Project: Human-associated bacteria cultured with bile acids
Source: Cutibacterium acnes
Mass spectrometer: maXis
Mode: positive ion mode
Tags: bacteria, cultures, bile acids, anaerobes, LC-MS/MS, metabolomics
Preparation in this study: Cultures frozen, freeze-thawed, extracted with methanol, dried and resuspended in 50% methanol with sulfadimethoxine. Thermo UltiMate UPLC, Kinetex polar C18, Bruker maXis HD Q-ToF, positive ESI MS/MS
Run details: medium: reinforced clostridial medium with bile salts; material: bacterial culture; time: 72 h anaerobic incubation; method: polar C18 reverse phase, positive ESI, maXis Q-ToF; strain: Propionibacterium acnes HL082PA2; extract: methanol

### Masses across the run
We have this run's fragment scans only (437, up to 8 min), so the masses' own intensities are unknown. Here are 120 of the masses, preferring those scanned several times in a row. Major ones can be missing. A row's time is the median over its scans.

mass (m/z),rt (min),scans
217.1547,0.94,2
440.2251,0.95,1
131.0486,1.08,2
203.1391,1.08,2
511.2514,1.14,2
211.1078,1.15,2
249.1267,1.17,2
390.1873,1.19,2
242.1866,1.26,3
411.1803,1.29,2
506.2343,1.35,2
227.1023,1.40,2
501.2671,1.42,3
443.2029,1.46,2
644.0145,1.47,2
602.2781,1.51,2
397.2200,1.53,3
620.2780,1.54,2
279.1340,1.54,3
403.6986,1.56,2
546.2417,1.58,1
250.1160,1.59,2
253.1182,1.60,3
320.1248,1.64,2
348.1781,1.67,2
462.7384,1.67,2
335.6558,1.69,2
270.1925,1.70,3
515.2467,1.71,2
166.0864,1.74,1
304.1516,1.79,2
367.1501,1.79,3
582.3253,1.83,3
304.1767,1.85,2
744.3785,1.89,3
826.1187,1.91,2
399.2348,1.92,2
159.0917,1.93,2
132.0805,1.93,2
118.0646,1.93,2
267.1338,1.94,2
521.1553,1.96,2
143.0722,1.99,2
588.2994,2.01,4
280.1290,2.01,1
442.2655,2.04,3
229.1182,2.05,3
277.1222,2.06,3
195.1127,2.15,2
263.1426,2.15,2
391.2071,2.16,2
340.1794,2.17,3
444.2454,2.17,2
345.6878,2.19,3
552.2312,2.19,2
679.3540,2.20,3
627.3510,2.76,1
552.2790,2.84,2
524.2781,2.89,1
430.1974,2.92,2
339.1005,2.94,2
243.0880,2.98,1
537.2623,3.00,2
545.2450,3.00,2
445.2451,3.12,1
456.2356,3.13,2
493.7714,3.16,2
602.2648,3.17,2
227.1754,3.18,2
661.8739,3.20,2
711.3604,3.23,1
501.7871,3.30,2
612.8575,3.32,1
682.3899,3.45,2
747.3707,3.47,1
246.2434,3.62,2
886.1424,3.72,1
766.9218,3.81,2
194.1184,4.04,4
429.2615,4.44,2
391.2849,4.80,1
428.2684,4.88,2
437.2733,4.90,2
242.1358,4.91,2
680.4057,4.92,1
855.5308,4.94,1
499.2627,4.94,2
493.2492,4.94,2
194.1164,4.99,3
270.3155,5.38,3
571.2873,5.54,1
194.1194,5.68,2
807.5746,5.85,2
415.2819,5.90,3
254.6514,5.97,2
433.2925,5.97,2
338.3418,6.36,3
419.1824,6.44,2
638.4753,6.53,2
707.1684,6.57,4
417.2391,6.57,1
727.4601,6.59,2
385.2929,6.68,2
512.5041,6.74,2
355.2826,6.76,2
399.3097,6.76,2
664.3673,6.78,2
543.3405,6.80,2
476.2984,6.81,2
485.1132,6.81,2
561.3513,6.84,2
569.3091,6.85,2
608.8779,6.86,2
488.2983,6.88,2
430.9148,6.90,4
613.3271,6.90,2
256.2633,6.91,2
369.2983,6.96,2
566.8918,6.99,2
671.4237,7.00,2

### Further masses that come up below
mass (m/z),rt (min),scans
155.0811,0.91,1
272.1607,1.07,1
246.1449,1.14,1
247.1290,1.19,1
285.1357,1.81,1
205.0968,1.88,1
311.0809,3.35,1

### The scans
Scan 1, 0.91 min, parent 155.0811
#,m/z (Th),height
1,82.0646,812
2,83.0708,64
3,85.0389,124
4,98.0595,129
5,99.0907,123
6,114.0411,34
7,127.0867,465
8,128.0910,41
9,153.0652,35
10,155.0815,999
[M+H]+ of C7H10N2O2; probably Cyclo-prolylglycine, O=C1NCC(=O)N2CCCC12 or a near isomer. (p = 0.81).
Peaks:
  m/z 82.0646 C5H8N+ loss of C2H3NO2
  m/z 85.0389 C3H5N2O+ loss of C4H6O
  m/z 98.0595 C5H8NO+ loss of C2H3NO
  m/z 127.0867 C6H11N2O+ loss of CO
  m/z 155.0815 C7H11N2O2+ precursor

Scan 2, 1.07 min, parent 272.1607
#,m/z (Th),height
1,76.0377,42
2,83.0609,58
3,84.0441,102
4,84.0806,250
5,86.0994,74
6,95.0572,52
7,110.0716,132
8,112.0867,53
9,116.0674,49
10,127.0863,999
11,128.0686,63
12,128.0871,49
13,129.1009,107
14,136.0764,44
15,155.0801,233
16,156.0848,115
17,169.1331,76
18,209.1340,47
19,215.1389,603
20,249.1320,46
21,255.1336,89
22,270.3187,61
Tentatively Gly-Pro-Val, CC(C)C(NC(=O)C1CCCN1C(=O)CN)C(=O)O or a related isomer (C12H21N3O4, [M+H]+). (p = 0.65).
Peaks:
  m/z 83.0609 C4H7N2+ loss of C8H15NO4
  m/z 84.0441 C4H6NO+ loss of C8H16N2O3
  m/z 84.0806 C5H10N+ loss of C7H12N2O4
  m/z 110.0716 C5H8N3+ loss of C7H14O4
  m/z 112.0867 C5H10N3+ loss of C7H12O4
  m/z 127.0863 C6H11N2O+ loss of C6H11NO3
  m/z 136.0764 C8H10NO+ loss of C4H12N2O3
  m/z 169.1331 C9H17N2O+ loss of C3H5NO3
  m/z 215.1389 C10H19N2O3+ loss of C2H3NO
  m/z 255.1336 C12H19N2O4+ loss of NH3

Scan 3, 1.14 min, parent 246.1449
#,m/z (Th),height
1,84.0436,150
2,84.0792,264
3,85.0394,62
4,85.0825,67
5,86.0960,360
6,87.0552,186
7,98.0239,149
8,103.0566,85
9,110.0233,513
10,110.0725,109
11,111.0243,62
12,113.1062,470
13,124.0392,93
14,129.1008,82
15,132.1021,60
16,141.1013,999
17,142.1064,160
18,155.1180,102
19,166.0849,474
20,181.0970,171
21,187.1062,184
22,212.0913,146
Tentatively Asn-Leu, CC(C)CC(NC(=O)C(N)CC(N)=O)C(=O)O or a related isomer (C10H19N3O4, [M+H]+). (p = 0.62).
Peaks:
  m/z 84.0436 C4H6NO+ loss of C6H14N2O3
  m/z 85.0394 C3H5N2O+ loss of C7H15NO3
  m/z 86.0960 C5H12N+ loss of C5H8N2O4
  m/z 87.0552 C3H7N2O+ loss of C7H13NO3
  m/z 98.0239 C4H4NO2+ loss of C6H16N2O2
  m/z 110.0233 C5H4NO2+
  m/z 124.0392 C6H6NO2+
  m/z 132.1021 C6H14NO2+ loss of C4H6N2O2
  m/z 141.1013 C7H13N2O+ loss of C3H7NO3
  m/z 155.1180 C8H15N2O+ loss of C2H5NO3
  m/z 181.0970 C9H13N2O2+

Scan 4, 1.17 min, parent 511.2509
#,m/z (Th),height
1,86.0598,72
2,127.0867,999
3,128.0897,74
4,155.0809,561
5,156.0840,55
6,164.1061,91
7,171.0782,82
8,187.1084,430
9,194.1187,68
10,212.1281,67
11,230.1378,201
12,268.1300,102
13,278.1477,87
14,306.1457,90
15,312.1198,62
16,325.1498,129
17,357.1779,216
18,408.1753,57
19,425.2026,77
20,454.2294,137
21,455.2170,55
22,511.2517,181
Tentatively CC(NC(=O)C1CCCN1C(=O)CNC(=O)C1CC(O)CN1C(=O)C1CCCN1C(=O)CN)C(=O)O or a related isomer (C22H34N6O8, [M+H]+). (p = 0.69).
Peaks:
  m/z 86.0598 C4H8NO+
  m/z 127.0867 C6H11N2O+
  m/z 155.0809 C7H11N2O2+
  m/z 164.1061 C10H14NO+
  m/z 187.1084 C8H15N2O3+
  m/z 194.1187 C11H16NO2+
  m/z 212.1281 C11H18NO3+
  m/z 230.1378 C11H20NO4+
  m/z 268.1300 C12H18N3O4+
  m/z 306.1457 C15H20N3O4+
  m/z 312.1198 C13H18N3O6+ loss of C9H17N3O2
  m/z 325.1498 C14H21N4O5+ loss of C8H14N2O3
  m/z 357.1779 C15H25N4O6+ loss of C7H10N2O2
  m/z 408.1753 C19H26N3O7+ loss of C3H9N3O
  m/z 425.2026 C19H29N4O7+ loss of C3H6N2O
  m/z 454.2294 C20H32N5O7+ loss of C2H3NO
  m/z 511.2517 C22H35N6O8+ precursor

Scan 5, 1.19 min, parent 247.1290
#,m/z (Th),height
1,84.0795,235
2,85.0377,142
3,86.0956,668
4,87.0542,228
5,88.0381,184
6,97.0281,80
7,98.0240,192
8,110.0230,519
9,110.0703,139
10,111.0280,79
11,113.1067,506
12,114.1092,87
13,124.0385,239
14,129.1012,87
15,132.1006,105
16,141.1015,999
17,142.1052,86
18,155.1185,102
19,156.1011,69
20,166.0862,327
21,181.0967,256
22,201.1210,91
Tentatively aspartylleucine, CC(C)CC(NC(=O)C(N)CC(=O)O)C(=O)O or a related isomer (C10H18N2O5, [M+H]+). (p = 0.58).
Peaks:
  m/z 86.0956 C5H12N+ loss of C5H7NO5
  m/z 97.0281 C5H5O2+ loss of C5H14N2O3
  m/z 98.0240 C4H4NO2+ loss of C6H15NO3
  m/z 110.0230 C5H4NO2+
  m/z 113.1067 C6H13N2+ loss of C4H6O5
  m/z 124.0385 C6H6NO2+
  m/z 141.1015 C7H13N2O+ loss of C3H6O4
  m/z 155.1185 C8H15N2O+ loss of C2H4O4
  m/z 156.1011 C8H14NO2+ loss of C2H5NO3
  m/z 166.0862 C9H12NO2+
  m/z 181.0967 C9H13N2O2+

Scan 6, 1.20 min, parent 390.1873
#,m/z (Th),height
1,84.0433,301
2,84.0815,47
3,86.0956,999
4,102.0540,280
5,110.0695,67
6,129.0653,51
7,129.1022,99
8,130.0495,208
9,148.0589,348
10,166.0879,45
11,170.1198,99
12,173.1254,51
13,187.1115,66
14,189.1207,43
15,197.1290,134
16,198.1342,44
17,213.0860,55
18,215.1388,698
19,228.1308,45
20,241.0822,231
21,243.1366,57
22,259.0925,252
Tentatively Leu-Glu-Glu, CC(C)CC(N)C(=O)NC(CCC(=O)O)C(=O)NC(CCC(=O)O)C(=O)O or a related isomer (C16H27N3O8, [M+H]+). (p = 0.52).
Peaks:
  m/z 84.0815 C5H10N+
  m/z 86.0956 C5H12N+
  m/z 102.0540 C4H8NO2+
  m/z 129.0653 C5H9N2O2+
  m/z 129.1022 C6H13N2O+
  m/z 130.0495 C5H8NO3+
  m/z 187.1115 C13H15O+
  m/z 197.1290 C10H17N2O2+ loss of C6H11NO6
  m/z 213.0860 C9H13N2O4+ loss of C7H15NO4
  m/z 215.1388 C10H19N2O3+ loss of C6H9NO5
  m/z 241.0822 C10H13N2O5+ loss of C6H15NO3
  m/z 259.0925 C10H15N2O6+ loss of C6H13NO2
Ranked candidates for C16H27N3O8 [M+H]+:
  Leu-Glu-Glu, CC(C)CC(N)C(=O)NC(CCC(=O)O)C(=O)NC(CCC(=O)O)C(=O)O: 0.40
  Ile-Glu-Glu, CCC(C)C(N)C(=O)NC(CCC(=O)O)C(=O)NC(CCC(=O)O)C(=O)O: 0.06
  other: 0.54

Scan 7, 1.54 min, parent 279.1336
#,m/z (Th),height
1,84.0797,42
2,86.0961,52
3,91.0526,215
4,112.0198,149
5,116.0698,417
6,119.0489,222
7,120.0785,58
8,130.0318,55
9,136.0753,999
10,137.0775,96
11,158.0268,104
tyrosyl-proline, NC(Cc1ccc(O)cc1)C(=O)N1CCCC1C(=O)O or a close isomer (C14H18N2O4, [M+H]+). (p = 0.94). Class: Carboxylic acids and derivatives.
Peaks:
  m/z 86.0961 C5H12N+ loss of C9H7NO4
  m/z 116.0698 C5H10NO2+ loss of C9H9NO2
  m/z 119.0489 C8H7O+ loss of C6H12N2O3
  m/z 136.0753 C8H10NO+ loss of C6H9NO3

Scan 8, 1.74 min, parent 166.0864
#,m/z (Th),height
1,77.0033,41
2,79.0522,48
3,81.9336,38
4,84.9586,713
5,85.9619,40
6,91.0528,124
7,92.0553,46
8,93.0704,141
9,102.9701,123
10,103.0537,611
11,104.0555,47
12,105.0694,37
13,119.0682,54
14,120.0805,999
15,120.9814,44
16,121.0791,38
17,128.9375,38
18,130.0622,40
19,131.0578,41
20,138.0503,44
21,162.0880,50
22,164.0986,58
Likely Phenylalanine, NC(Cc1ccccc1)C(=O)O (C9H11NO2, [M+H]+). This scan alone may not settle the call. (p = 0.85).
Peaks:
  m/z 93.0704 C7H9+ from *Cc1ccccc1
  m/z 103.0537 C8H7+ loss of CH5NO2
  m/z 120.0805 C8H10N+ phenylalanine immonium
Ranked candidates for C9H11NO2 [M+H]+:
  Phenylalanine, NC(Cc1ccccc1)C(=O)O: 0.85
  other: 0.15

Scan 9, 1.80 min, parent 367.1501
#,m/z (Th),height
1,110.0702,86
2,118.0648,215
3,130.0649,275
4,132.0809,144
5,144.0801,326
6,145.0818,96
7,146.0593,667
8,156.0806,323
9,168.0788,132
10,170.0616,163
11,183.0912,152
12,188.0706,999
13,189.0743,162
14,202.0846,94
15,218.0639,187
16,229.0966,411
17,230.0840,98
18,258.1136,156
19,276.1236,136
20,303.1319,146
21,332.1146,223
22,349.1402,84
[M+H]+ of C17H22N2O7. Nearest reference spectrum 1-beta-D-Glucopyranosyl-L-tryptophan, NC(Cc1cn(C2OC(CO)C(O)C(O)C2O)c2ccccc12)C(=O)O; the fit is partial, so an isomer is as likely.
Peaks:
  m/z 118.0648 C8H8N+
  m/z 130.0649 C9H8N+
  m/z 132.0809 C9H10N+
  m/z 144.0801 C10H10N+
  m/z 146.0593 C9H8NO+
  m/z 156.0806 C11H10N+
  m/z 168.0788 C9H12O3+•
  m/z 183.0912 C12H11N2+ loss of C5H12O7
  m/z 188.0706 C11H10NO2+ loss of C6H13NO5
  m/z 229.0966 C13H13N2O2+ loss of C4H10O5
  m/z 258.1136 C15H16NO3+ loss of C2H7NO4
  m/z 276.1236 C15H18NO4+ loss of C2H5NO3
  m/z 303.1319 C13H21NO7+•
  m/z 332.1146 C17H18NO6+ loss of H2O + NH3

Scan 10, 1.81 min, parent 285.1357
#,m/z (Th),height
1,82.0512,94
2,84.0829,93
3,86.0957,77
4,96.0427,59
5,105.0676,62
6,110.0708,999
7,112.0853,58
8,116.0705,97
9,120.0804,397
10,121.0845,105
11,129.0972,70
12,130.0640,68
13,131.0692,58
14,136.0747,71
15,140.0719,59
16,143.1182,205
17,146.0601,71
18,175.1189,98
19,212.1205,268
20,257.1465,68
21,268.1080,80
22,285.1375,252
Tentatively CYCLO(-HIS-PHE), O=C1NC(Cc2cnc[nH]2)C(=O)NC1Cc1ccccc1 or a related isomer (C15H16N4O2, [M+H]+). (p = 0.58).
Peaks:
  m/z 86.0957 C5H12N+ loss of C10H5N3O2
  m/z 110.0708 C5H8N3+ loss of C10H9NO2
  m/z 116.0705 C5H10NO2+ loss of C10H7N3
  m/z 120.0804 C8H10N+ loss of C7H7N3O2
  m/z 146.0601 C9H8NO+ loss of C6H9N3O
  m/z 268.1080 C15H14N3O2+ loss of NH3
  m/z 285.1375 C15H17N4O2+ precursor

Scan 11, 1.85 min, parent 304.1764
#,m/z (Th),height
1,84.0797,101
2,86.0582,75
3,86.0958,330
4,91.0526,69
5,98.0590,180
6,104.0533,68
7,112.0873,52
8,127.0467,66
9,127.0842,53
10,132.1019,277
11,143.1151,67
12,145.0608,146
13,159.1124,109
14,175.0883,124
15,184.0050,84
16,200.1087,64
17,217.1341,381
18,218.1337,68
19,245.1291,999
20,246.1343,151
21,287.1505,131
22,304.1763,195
[M+H]+ of C15H21N5O2; probably N=C(N)NCCCC1NC(=O)C(Cc2ccccc2)NC1=O or a near isomer. (p = 0.73).
Peaks:
  m/z 86.0958 C5H12N+
  m/z 112.0873 C5H10N3+ loss of C10H12N2O2
  m/z 132.1019 C6H14NO2+ loss of C9H8N4
  m/z 159.1124 C7H15N2O2+ loss of C8H7N3
  m/z 217.1341 C13H17N2O+ loss of C2H5N3O
  m/z 245.1291 C14H17N2O2+ loss of CH5N3
  m/z 287.1505 C15H19N4O2+ loss of NH3
  m/z 304.1763 C15H22N5O2+ precursor

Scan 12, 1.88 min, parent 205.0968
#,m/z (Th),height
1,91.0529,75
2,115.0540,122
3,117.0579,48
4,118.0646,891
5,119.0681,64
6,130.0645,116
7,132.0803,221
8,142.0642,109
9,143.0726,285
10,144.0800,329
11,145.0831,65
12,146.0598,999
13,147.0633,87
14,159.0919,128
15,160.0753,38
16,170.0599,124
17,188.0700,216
Putatively Tryptophan (C11H12N2O2, [M+H]+): NC(Cc1c[nH]c2ccccc12)C(=O)O.
Peaks:
  m/z 115.0540 C9H7+ loss of C2H6N2O2
  m/z 118.0646 C8H8N+ from *c1c[nH]c2ccccc12
  m/z 130.0645 C9H8N+ indolylmethyl (quinolinium)
  m/z 132.0803 C9H10N+ from *Cc1c[nH]c2ccccc12
  m/z 142.0642 C10H8N+ loss of CH5NO2
  m/z 143.0726 C10H9N+•
  m/z 144.0800 C10H10N+ loss of CH3NO2
  m/z 146.0598 C9H8NO+ loss of C2H5NO
  m/z 159.0919 C10H11N2+ tryptophan immonium
  m/z 170.0599 C11H8NO+ loss of H2O + NH3
  m/z 188.0700 C11H10NO2+ loss of NH3

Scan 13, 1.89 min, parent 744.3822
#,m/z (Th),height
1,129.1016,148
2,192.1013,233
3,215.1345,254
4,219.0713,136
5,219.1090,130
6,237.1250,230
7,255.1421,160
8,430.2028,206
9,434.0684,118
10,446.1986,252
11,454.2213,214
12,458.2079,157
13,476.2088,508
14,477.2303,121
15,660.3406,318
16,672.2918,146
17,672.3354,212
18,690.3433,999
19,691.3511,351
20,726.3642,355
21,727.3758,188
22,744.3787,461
Level 4: C39H47F2N9O4 | [M+H]+.
Peaks:
  m/z 129.1016 C6H13N2O+
  m/z 215.1345 C11H17F2N2+
  m/z 255.1421 C12H17F2N4+
  m/z 434.0684 C21H10F2N5O4+
  m/z 726.3642 C39H46F2N9O3+ loss of H2O
  m/z 727.3758 C39H47F2N9O3+•
  m/z 744.3787 C39H48F2N9O4+ precursor

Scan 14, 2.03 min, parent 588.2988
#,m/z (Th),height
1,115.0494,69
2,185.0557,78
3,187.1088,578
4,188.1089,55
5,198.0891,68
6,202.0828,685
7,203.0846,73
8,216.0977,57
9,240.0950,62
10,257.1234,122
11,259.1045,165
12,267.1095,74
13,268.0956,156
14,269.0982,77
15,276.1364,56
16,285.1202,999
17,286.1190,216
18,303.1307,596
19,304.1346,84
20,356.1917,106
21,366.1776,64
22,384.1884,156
Likely formula C24H41N7O10 ([M+H]+, ion C24H42N7O10+). (p = 0.95).
Peaks:
  m/z 115.0494 C4H7N2O2+
  m/z 185.0557 C7H9N2O4+
  m/z 187.1088 C8H15N2O3+
  m/z 216.0977 C8H14N3O4+
  m/z 259.1045 C9H15N4O5+
  m/z 267.1095 C11H15N4O4+
  m/z 285.1202 C11H17N4O5+
  m/z 286.1190 C15H16N3O3+
  m/z 303.1307 C11H19N4O6+

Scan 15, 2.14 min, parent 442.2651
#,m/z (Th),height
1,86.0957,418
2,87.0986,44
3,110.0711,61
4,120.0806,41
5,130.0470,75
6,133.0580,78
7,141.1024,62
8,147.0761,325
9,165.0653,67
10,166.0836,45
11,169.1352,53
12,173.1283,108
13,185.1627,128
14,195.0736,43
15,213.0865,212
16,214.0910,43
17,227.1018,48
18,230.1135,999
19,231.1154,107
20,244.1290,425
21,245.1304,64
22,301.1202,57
Likely formula C20H35N5O6 ([M+H]+, ion C20H36N5O6+). (p = 0.82).
Peaks:
  m/z 86.0957 C5H12N+
  m/z 110.0711 C5H8N3+
  m/z 120.0806 C8H10N+
  m/z 141.1024 C7H13N2O+
  m/z 147.0761 C5H11N2O3+
  m/z 165.0653 C8H9N2O2+
  m/z 173.1283 C8H17N2O2+
  m/z 213.0865 C9H13N2O4+
  m/z 227.1018 C10H15N2O4+
  m/z 230.1135 C9H16N3O4+
  m/z 244.1290 C10H18N3O4+ loss of C10H18N2O2
Ranked candidates for C20H35N5O6 [M+H]+:
  CCC(C)C(N)C(=O)NC(C(=O)N1CCCC1C(=O)NC(CC(N)=O)C(=O)O)C(C)C (in silico): 0.06
  CC(C)CC(N)C(=O)NC(C(=O)N1CCCC1C(=O)NC(CC(N)=O)C(=O)O)C(C)C (in silico): 0.04
  other: 0.90

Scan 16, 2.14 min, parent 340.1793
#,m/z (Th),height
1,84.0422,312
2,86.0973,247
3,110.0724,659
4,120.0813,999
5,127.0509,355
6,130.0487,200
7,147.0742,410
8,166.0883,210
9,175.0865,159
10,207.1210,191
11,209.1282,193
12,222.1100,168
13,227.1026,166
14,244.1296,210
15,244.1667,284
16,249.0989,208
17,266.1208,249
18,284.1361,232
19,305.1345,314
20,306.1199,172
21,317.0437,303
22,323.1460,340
[M+H]+ of C18H21N5O2; probably Alogliptin, Cn1c(=O)cc(N2CCCC(N)C2)n(Cc2ccccc2C#N)c1=O or a near isomer. This scan alone may not settle the call. (p = 0.78).
Peaks:
  m/z 86.0973 C5H12N+
  m/z 120.0813 C8H10N+
  m/z 127.0509 C5H7N2O2+
  m/z 175.0865 C10H11N2O+ loss of C8H11N3O
  m/z 209.1282 C11H17N2O2+ loss of C7H5N3
  m/z 222.1100 C10H14N4O2+•
Ranked candidates for C18H21N5O2 [M+H]+:
  Alogliptin, Cn1c(=O)cc(N2CCCC(N)C2)n(Cc2ccccc2C#N)c1=O: 0.40
  other: 0.60

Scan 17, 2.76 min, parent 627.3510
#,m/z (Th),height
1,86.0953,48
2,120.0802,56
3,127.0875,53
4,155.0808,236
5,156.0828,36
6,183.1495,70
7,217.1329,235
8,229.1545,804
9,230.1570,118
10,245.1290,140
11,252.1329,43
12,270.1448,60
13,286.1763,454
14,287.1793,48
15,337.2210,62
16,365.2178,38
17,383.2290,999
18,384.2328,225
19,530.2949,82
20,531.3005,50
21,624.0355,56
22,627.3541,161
[M+H]+ of C32H46N6O7; probably Isoleucine, L-prolyl-phenylalanyl-prolylglycyl-prolyl-, CCC(C)C(NC(=O)C1CCCN1C(=O)CNC(=O)C1CCCN1C(=O)C(Cc1ccccc1)NC(=O)C1CCCN1)C(=O)O or a near isomer. (p = 0.71).
Peaks:
  m/z 120.0802 C8H10N+
  m/z 127.0875 C6H11N2O+
  m/z 155.0808 C7H11N2O2+
  m/z 183.1495 C10H19N2O+
  m/z 217.1329 C13H17N2O+
  m/z 229.1545 C11H21N2O3+
  m/z 245.1290 C14H17N2O2+
  m/z 270.1448 C12H20N3O4+
  m/z 286.1763 C13H24N3O4+
  m/z 383.2290 C18H31N4O5+
  m/z 530.2949 C27H40N5O6+ loss of C5H7NO
  m/z 627.3541 C32H47N6O7+ precursor

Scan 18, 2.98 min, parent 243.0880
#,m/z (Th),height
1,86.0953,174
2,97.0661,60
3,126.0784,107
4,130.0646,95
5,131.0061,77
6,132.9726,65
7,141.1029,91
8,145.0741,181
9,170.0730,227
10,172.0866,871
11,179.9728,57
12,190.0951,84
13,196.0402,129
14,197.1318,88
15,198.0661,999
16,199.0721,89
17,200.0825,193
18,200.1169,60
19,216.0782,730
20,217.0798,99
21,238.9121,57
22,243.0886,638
Likely lumichrome, Cc1cc2nc3[nH]c(=O)[nH]c(=O)c3nc2cc1C (C12H10N4O2, [M+H]+). (p = 0.83). Class: Pteridines and derivatives. This scan alone may not settle the call.
Peaks:
  m/z 130.0646 C9H8N+ loss of C3H3N3O2
  m/z 172.0866 C10H10N3+ loss of C2HNO2
  m/z 198.0661 C11H8N3O+ loss of CH3NO
  m/z 200.0825 C11H10N3O+ loss of HNCO
  m/z 243.0886 C12H11N4O2+ precursor
Ranked candidates for C12H10N4O2 [M+H]+:
  lumichrome, Cc1cc2nc3[nH]c(=O)[nH]c(=O)c3nc2cc1C: 0.83
  other: 0.17

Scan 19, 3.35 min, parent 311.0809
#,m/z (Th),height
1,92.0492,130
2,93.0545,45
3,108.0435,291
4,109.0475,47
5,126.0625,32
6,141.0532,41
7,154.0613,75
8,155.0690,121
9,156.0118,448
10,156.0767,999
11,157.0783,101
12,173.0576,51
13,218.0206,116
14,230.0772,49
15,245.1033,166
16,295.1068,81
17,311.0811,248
Likely Sulfadimethoxine, COc1cc(NS(=O)(=O)c2ccc(N)cc2)nc(OC)n1 (C12H14N4O4S, [M+H]+). (p = 0.78).
Peaks:
  m/z 92.0492 C6H6N+ from *c1ccc(N)cc1
  m/z 108.0435 C6H6NO+
  m/z 154.0613 C6H8N3O2+ from *Nc1cc(OC)nc(OC)n1
  m/z 155.0690 C6H9N3O2+•
  m/z 156.0118 C6H6NO2S+ from *S(=O)(=O)c1ccc(N)cc1
  m/z 156.0767 C6H10N3O2+ from *Nc1cc(OC)nc(OC)n1
  m/z 245.1033 C12H13N4O2+ loss of H2O2S
  m/z 311.0811 C12H15N4O4S+ precursor
Ranked candidates for C12H14N4O4S [M+H]+:
  Sulfadimethoxine, COc1cc(NS(=O)(=O)c2ccc(N)cc2)nc(OC)n1: 0.78
  sulphamoprine, COc1cc(OC)nc(NS(=O)(=O)c2ccc(N)cc2)n1: 0.09
  Sulfadoxine, COc1ncnc(NS(=O)(=O)c2ccc(N)cc2)c1OC: 0.05
  other: 0.08

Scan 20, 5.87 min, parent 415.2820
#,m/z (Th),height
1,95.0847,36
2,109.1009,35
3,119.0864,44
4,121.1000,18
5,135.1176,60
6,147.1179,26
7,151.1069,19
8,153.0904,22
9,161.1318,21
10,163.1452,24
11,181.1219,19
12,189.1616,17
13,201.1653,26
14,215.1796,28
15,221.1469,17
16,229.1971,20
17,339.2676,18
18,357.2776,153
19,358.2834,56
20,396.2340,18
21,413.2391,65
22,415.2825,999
ChenoDeoxyCholic acid, CC(CCC(=O)O)C1CCC2C3C(O)CC4CC(O)CCC4(C)C3CCC12C or a close isomer (C24H40O4, [M+Na]+). (p = 0.90).
Peaks:
  m/z 95.0847 C7H11+
  m/z 109.1009 C8H13+
  m/z 119.0864 C9H11+
  m/z 135.1176 C10H15+
  m/z 153.0904 C9H13O2+
  m/z 161.1318 C12H17+
  m/z 181.1219 C11H17O2+
  m/z 215.1796 C16H23+
  m/z 415.2825 C24H40NaO4+ precursor

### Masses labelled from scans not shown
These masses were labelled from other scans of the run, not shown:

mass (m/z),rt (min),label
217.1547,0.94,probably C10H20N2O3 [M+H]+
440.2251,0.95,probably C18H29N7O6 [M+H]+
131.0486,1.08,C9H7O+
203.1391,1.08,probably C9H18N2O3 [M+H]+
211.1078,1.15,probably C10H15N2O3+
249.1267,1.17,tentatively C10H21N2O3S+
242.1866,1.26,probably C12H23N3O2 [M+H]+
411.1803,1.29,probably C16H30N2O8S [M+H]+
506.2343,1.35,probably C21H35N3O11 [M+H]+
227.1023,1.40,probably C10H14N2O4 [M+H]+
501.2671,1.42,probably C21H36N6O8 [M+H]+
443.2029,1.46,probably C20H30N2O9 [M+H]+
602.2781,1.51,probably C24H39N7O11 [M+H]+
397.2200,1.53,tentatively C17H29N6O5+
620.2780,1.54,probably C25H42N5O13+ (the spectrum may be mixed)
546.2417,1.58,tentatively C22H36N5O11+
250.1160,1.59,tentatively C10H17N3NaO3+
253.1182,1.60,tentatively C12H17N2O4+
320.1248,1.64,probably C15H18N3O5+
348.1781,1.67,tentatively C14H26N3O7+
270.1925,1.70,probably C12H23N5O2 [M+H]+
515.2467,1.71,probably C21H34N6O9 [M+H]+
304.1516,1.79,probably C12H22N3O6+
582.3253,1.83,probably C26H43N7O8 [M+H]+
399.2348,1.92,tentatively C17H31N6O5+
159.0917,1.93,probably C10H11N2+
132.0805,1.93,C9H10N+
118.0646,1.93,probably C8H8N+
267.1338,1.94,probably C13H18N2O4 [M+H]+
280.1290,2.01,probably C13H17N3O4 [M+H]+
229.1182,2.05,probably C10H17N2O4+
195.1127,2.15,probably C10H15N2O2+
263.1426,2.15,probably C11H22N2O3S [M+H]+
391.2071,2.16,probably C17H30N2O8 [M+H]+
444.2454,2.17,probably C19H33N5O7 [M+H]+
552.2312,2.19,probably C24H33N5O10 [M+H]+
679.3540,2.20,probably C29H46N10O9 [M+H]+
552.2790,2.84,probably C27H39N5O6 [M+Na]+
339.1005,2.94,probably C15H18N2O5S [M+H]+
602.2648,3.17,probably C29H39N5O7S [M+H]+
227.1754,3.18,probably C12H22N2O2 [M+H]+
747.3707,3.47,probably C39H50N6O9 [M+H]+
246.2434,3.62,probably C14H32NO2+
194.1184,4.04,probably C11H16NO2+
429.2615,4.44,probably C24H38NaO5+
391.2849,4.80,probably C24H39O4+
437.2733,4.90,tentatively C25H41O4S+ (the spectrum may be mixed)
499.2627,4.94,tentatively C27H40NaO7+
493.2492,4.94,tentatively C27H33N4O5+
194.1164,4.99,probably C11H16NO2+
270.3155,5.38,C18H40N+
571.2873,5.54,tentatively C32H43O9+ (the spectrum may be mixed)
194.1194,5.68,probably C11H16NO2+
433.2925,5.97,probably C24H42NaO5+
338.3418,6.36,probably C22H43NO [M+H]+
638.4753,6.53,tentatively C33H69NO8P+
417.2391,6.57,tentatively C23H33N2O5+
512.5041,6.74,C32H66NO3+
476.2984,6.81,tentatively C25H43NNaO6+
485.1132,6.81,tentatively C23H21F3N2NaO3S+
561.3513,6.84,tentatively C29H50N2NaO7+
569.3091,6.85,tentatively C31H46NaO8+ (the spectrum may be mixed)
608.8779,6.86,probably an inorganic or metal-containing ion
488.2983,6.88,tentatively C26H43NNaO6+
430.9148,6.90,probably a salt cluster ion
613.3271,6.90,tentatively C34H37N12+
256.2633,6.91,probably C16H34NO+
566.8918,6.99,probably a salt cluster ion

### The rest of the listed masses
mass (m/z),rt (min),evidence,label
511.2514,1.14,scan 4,"tentatively CC(NC(=O)C1CCCN1C(=O)CNC(=O)C1CC(O)CN1C(=O)C1CCCN1C(=O)CN)C(=O)O or an isomer, C22H34N6O8 [M+H]+"
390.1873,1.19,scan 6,"tentatively Leu-Glu-Glu or an isomer, C16H27N3O8 [M+H]+"
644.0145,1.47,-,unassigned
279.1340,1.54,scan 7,"tyrosyl-proline or an isomer, C14H18N2O4 [M+H]+"
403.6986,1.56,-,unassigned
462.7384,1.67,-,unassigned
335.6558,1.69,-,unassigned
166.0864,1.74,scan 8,"likely Phenylalanine, C9H11NO2 [M+H]+"
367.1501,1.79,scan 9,"tentatively 1-beta-D-Glucopyranosyl-L-tryptophan or an isomer, C17H22N2O7 [M+H]+"
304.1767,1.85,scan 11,"likely N=C(N)NCCCC1NC(=O)C(Cc2ccccc2)NC1=O or an isomer, C15H21N5O2 [M+H]+"
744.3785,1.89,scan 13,probably C39H47F2N9O4 [M+H]+
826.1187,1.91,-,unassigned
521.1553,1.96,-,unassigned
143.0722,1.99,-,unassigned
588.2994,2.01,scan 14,probably C24H41N7O10 [M+H]+
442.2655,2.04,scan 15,probably C20H35N5O6 [M+H]+
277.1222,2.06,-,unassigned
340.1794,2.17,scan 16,"likely Alogliptin or an isomer, C18H21N5O2 [M+H]+"
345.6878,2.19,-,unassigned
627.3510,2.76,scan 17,"likely Isoleucine, L-prolyl-phenylalanyl-prolylglycyl-prolyl- or an isomer, C32H46N6O7 [M+H]+"
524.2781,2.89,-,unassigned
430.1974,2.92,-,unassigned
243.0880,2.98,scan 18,"likely lumichrome, C12H10N4O2 [M+H]+"
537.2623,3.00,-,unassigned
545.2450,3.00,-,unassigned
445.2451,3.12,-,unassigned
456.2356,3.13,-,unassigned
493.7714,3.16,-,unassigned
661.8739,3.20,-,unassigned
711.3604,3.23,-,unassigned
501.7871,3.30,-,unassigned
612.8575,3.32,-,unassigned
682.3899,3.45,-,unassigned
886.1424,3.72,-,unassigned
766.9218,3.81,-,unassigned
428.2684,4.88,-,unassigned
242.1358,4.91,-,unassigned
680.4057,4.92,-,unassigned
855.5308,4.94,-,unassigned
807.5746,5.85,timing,probably [2M+Na]+ of the molecule that gives 415.2819 (ChenoDeoxyCholic acid or an isomer)
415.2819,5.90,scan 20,"ChenoDeoxyCholic acid or an isomer, C24H40O4 [M+Na]+"
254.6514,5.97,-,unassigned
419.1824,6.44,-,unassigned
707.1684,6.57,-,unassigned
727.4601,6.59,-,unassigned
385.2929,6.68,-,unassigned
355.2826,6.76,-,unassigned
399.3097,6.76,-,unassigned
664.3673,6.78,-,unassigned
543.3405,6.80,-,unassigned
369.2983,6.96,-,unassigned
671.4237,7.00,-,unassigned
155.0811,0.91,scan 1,"likely Cyclo-prolylglycine or an isomer, C7H10N2O2 [M+H]+"
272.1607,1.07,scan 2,"tentatively Gly-Pro-Val or an isomer, C12H21N3O4 [M+H]+"
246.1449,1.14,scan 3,"tentatively Asn-Leu or an isomer, C10H19N3O4 [M+H]+"
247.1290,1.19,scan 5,"tentatively aspartylleucine or an isomer, C10H18N2O5 [M+H]+"
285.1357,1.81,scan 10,"tentatively CYCLO(-HIS-PHE) or an isomer, C15H16N4O2 [M+H]+"
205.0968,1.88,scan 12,"putatively Tryptophan, C11H12N2O2 [M+H]+"
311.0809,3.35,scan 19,"likely Sulfadimethoxine, C12H14N4O4S [M+H]+, often an added standard"

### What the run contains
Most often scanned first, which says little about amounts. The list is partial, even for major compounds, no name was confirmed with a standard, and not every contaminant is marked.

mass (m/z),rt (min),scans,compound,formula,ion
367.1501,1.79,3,tentatively 1-beta-D-Glucopyranosyl-L-tryptophan or an isomer,C17H22N2O7,[M+H]+
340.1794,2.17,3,likely Alogliptin or an isomer,C18H21N5O2,[M+H]+
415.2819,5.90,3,ChenoDeoxyCholic acid or an isomer,C24H40O4,[M+Na]+
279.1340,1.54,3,tyrosyl-proline or an isomer,C14H18N2O4,[M+H]+
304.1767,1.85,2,likely N=C(N)NCCCC1NC(=O)C(Cc2ccccc2)NC1=O or an isomer,C15H21N5O2,[M+H]+
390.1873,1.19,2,tentatively Leu-Glu-Glu or an isomer,C16H27N3O8,[M+H]+
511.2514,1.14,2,tentatively CC(NC(=O)C1CCCN1C(=O)CNC(=O)C1CC(O)CN1C(=O)C1CCCN1C(=O)CN)C(=O)O or an isomer,C22H34N6O8,[M+H]+
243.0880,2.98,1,likely lumichrome,C12H10N4O2,[M+H]+
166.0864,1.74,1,likely Phenylalanine,C9H11NO2,[M+H]+
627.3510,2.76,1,"likely Isoleucine, L-prolyl-phenylalanyl-prolylglycyl-prolyl- or an isomer",C32H46N6O7,[M+H]+
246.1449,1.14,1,tentatively Asn-Leu or an isomer,C10H19N3O4,[M+H]+
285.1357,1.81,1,tentatively CYCLO(-HIS-PHE) or an isomer,C15H16N4O2,[M+H]+
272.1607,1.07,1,tentatively Gly-Pro-Val or an isomer,C12H21N3O4,[M+H]+
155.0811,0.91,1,likely Cyclo-prolylglycine or an isomer,C7H10N2O2,[M+H]+
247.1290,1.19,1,tentatively aspartylleucine or an isomer,C10H18N2O5,[M+H]+
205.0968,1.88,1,putatively Tryptophan,C11H12N2O2,[M+H]+
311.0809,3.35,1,"likely Sulfadimethoxine, often an added standard",C12H14N4O4S,[M+H]+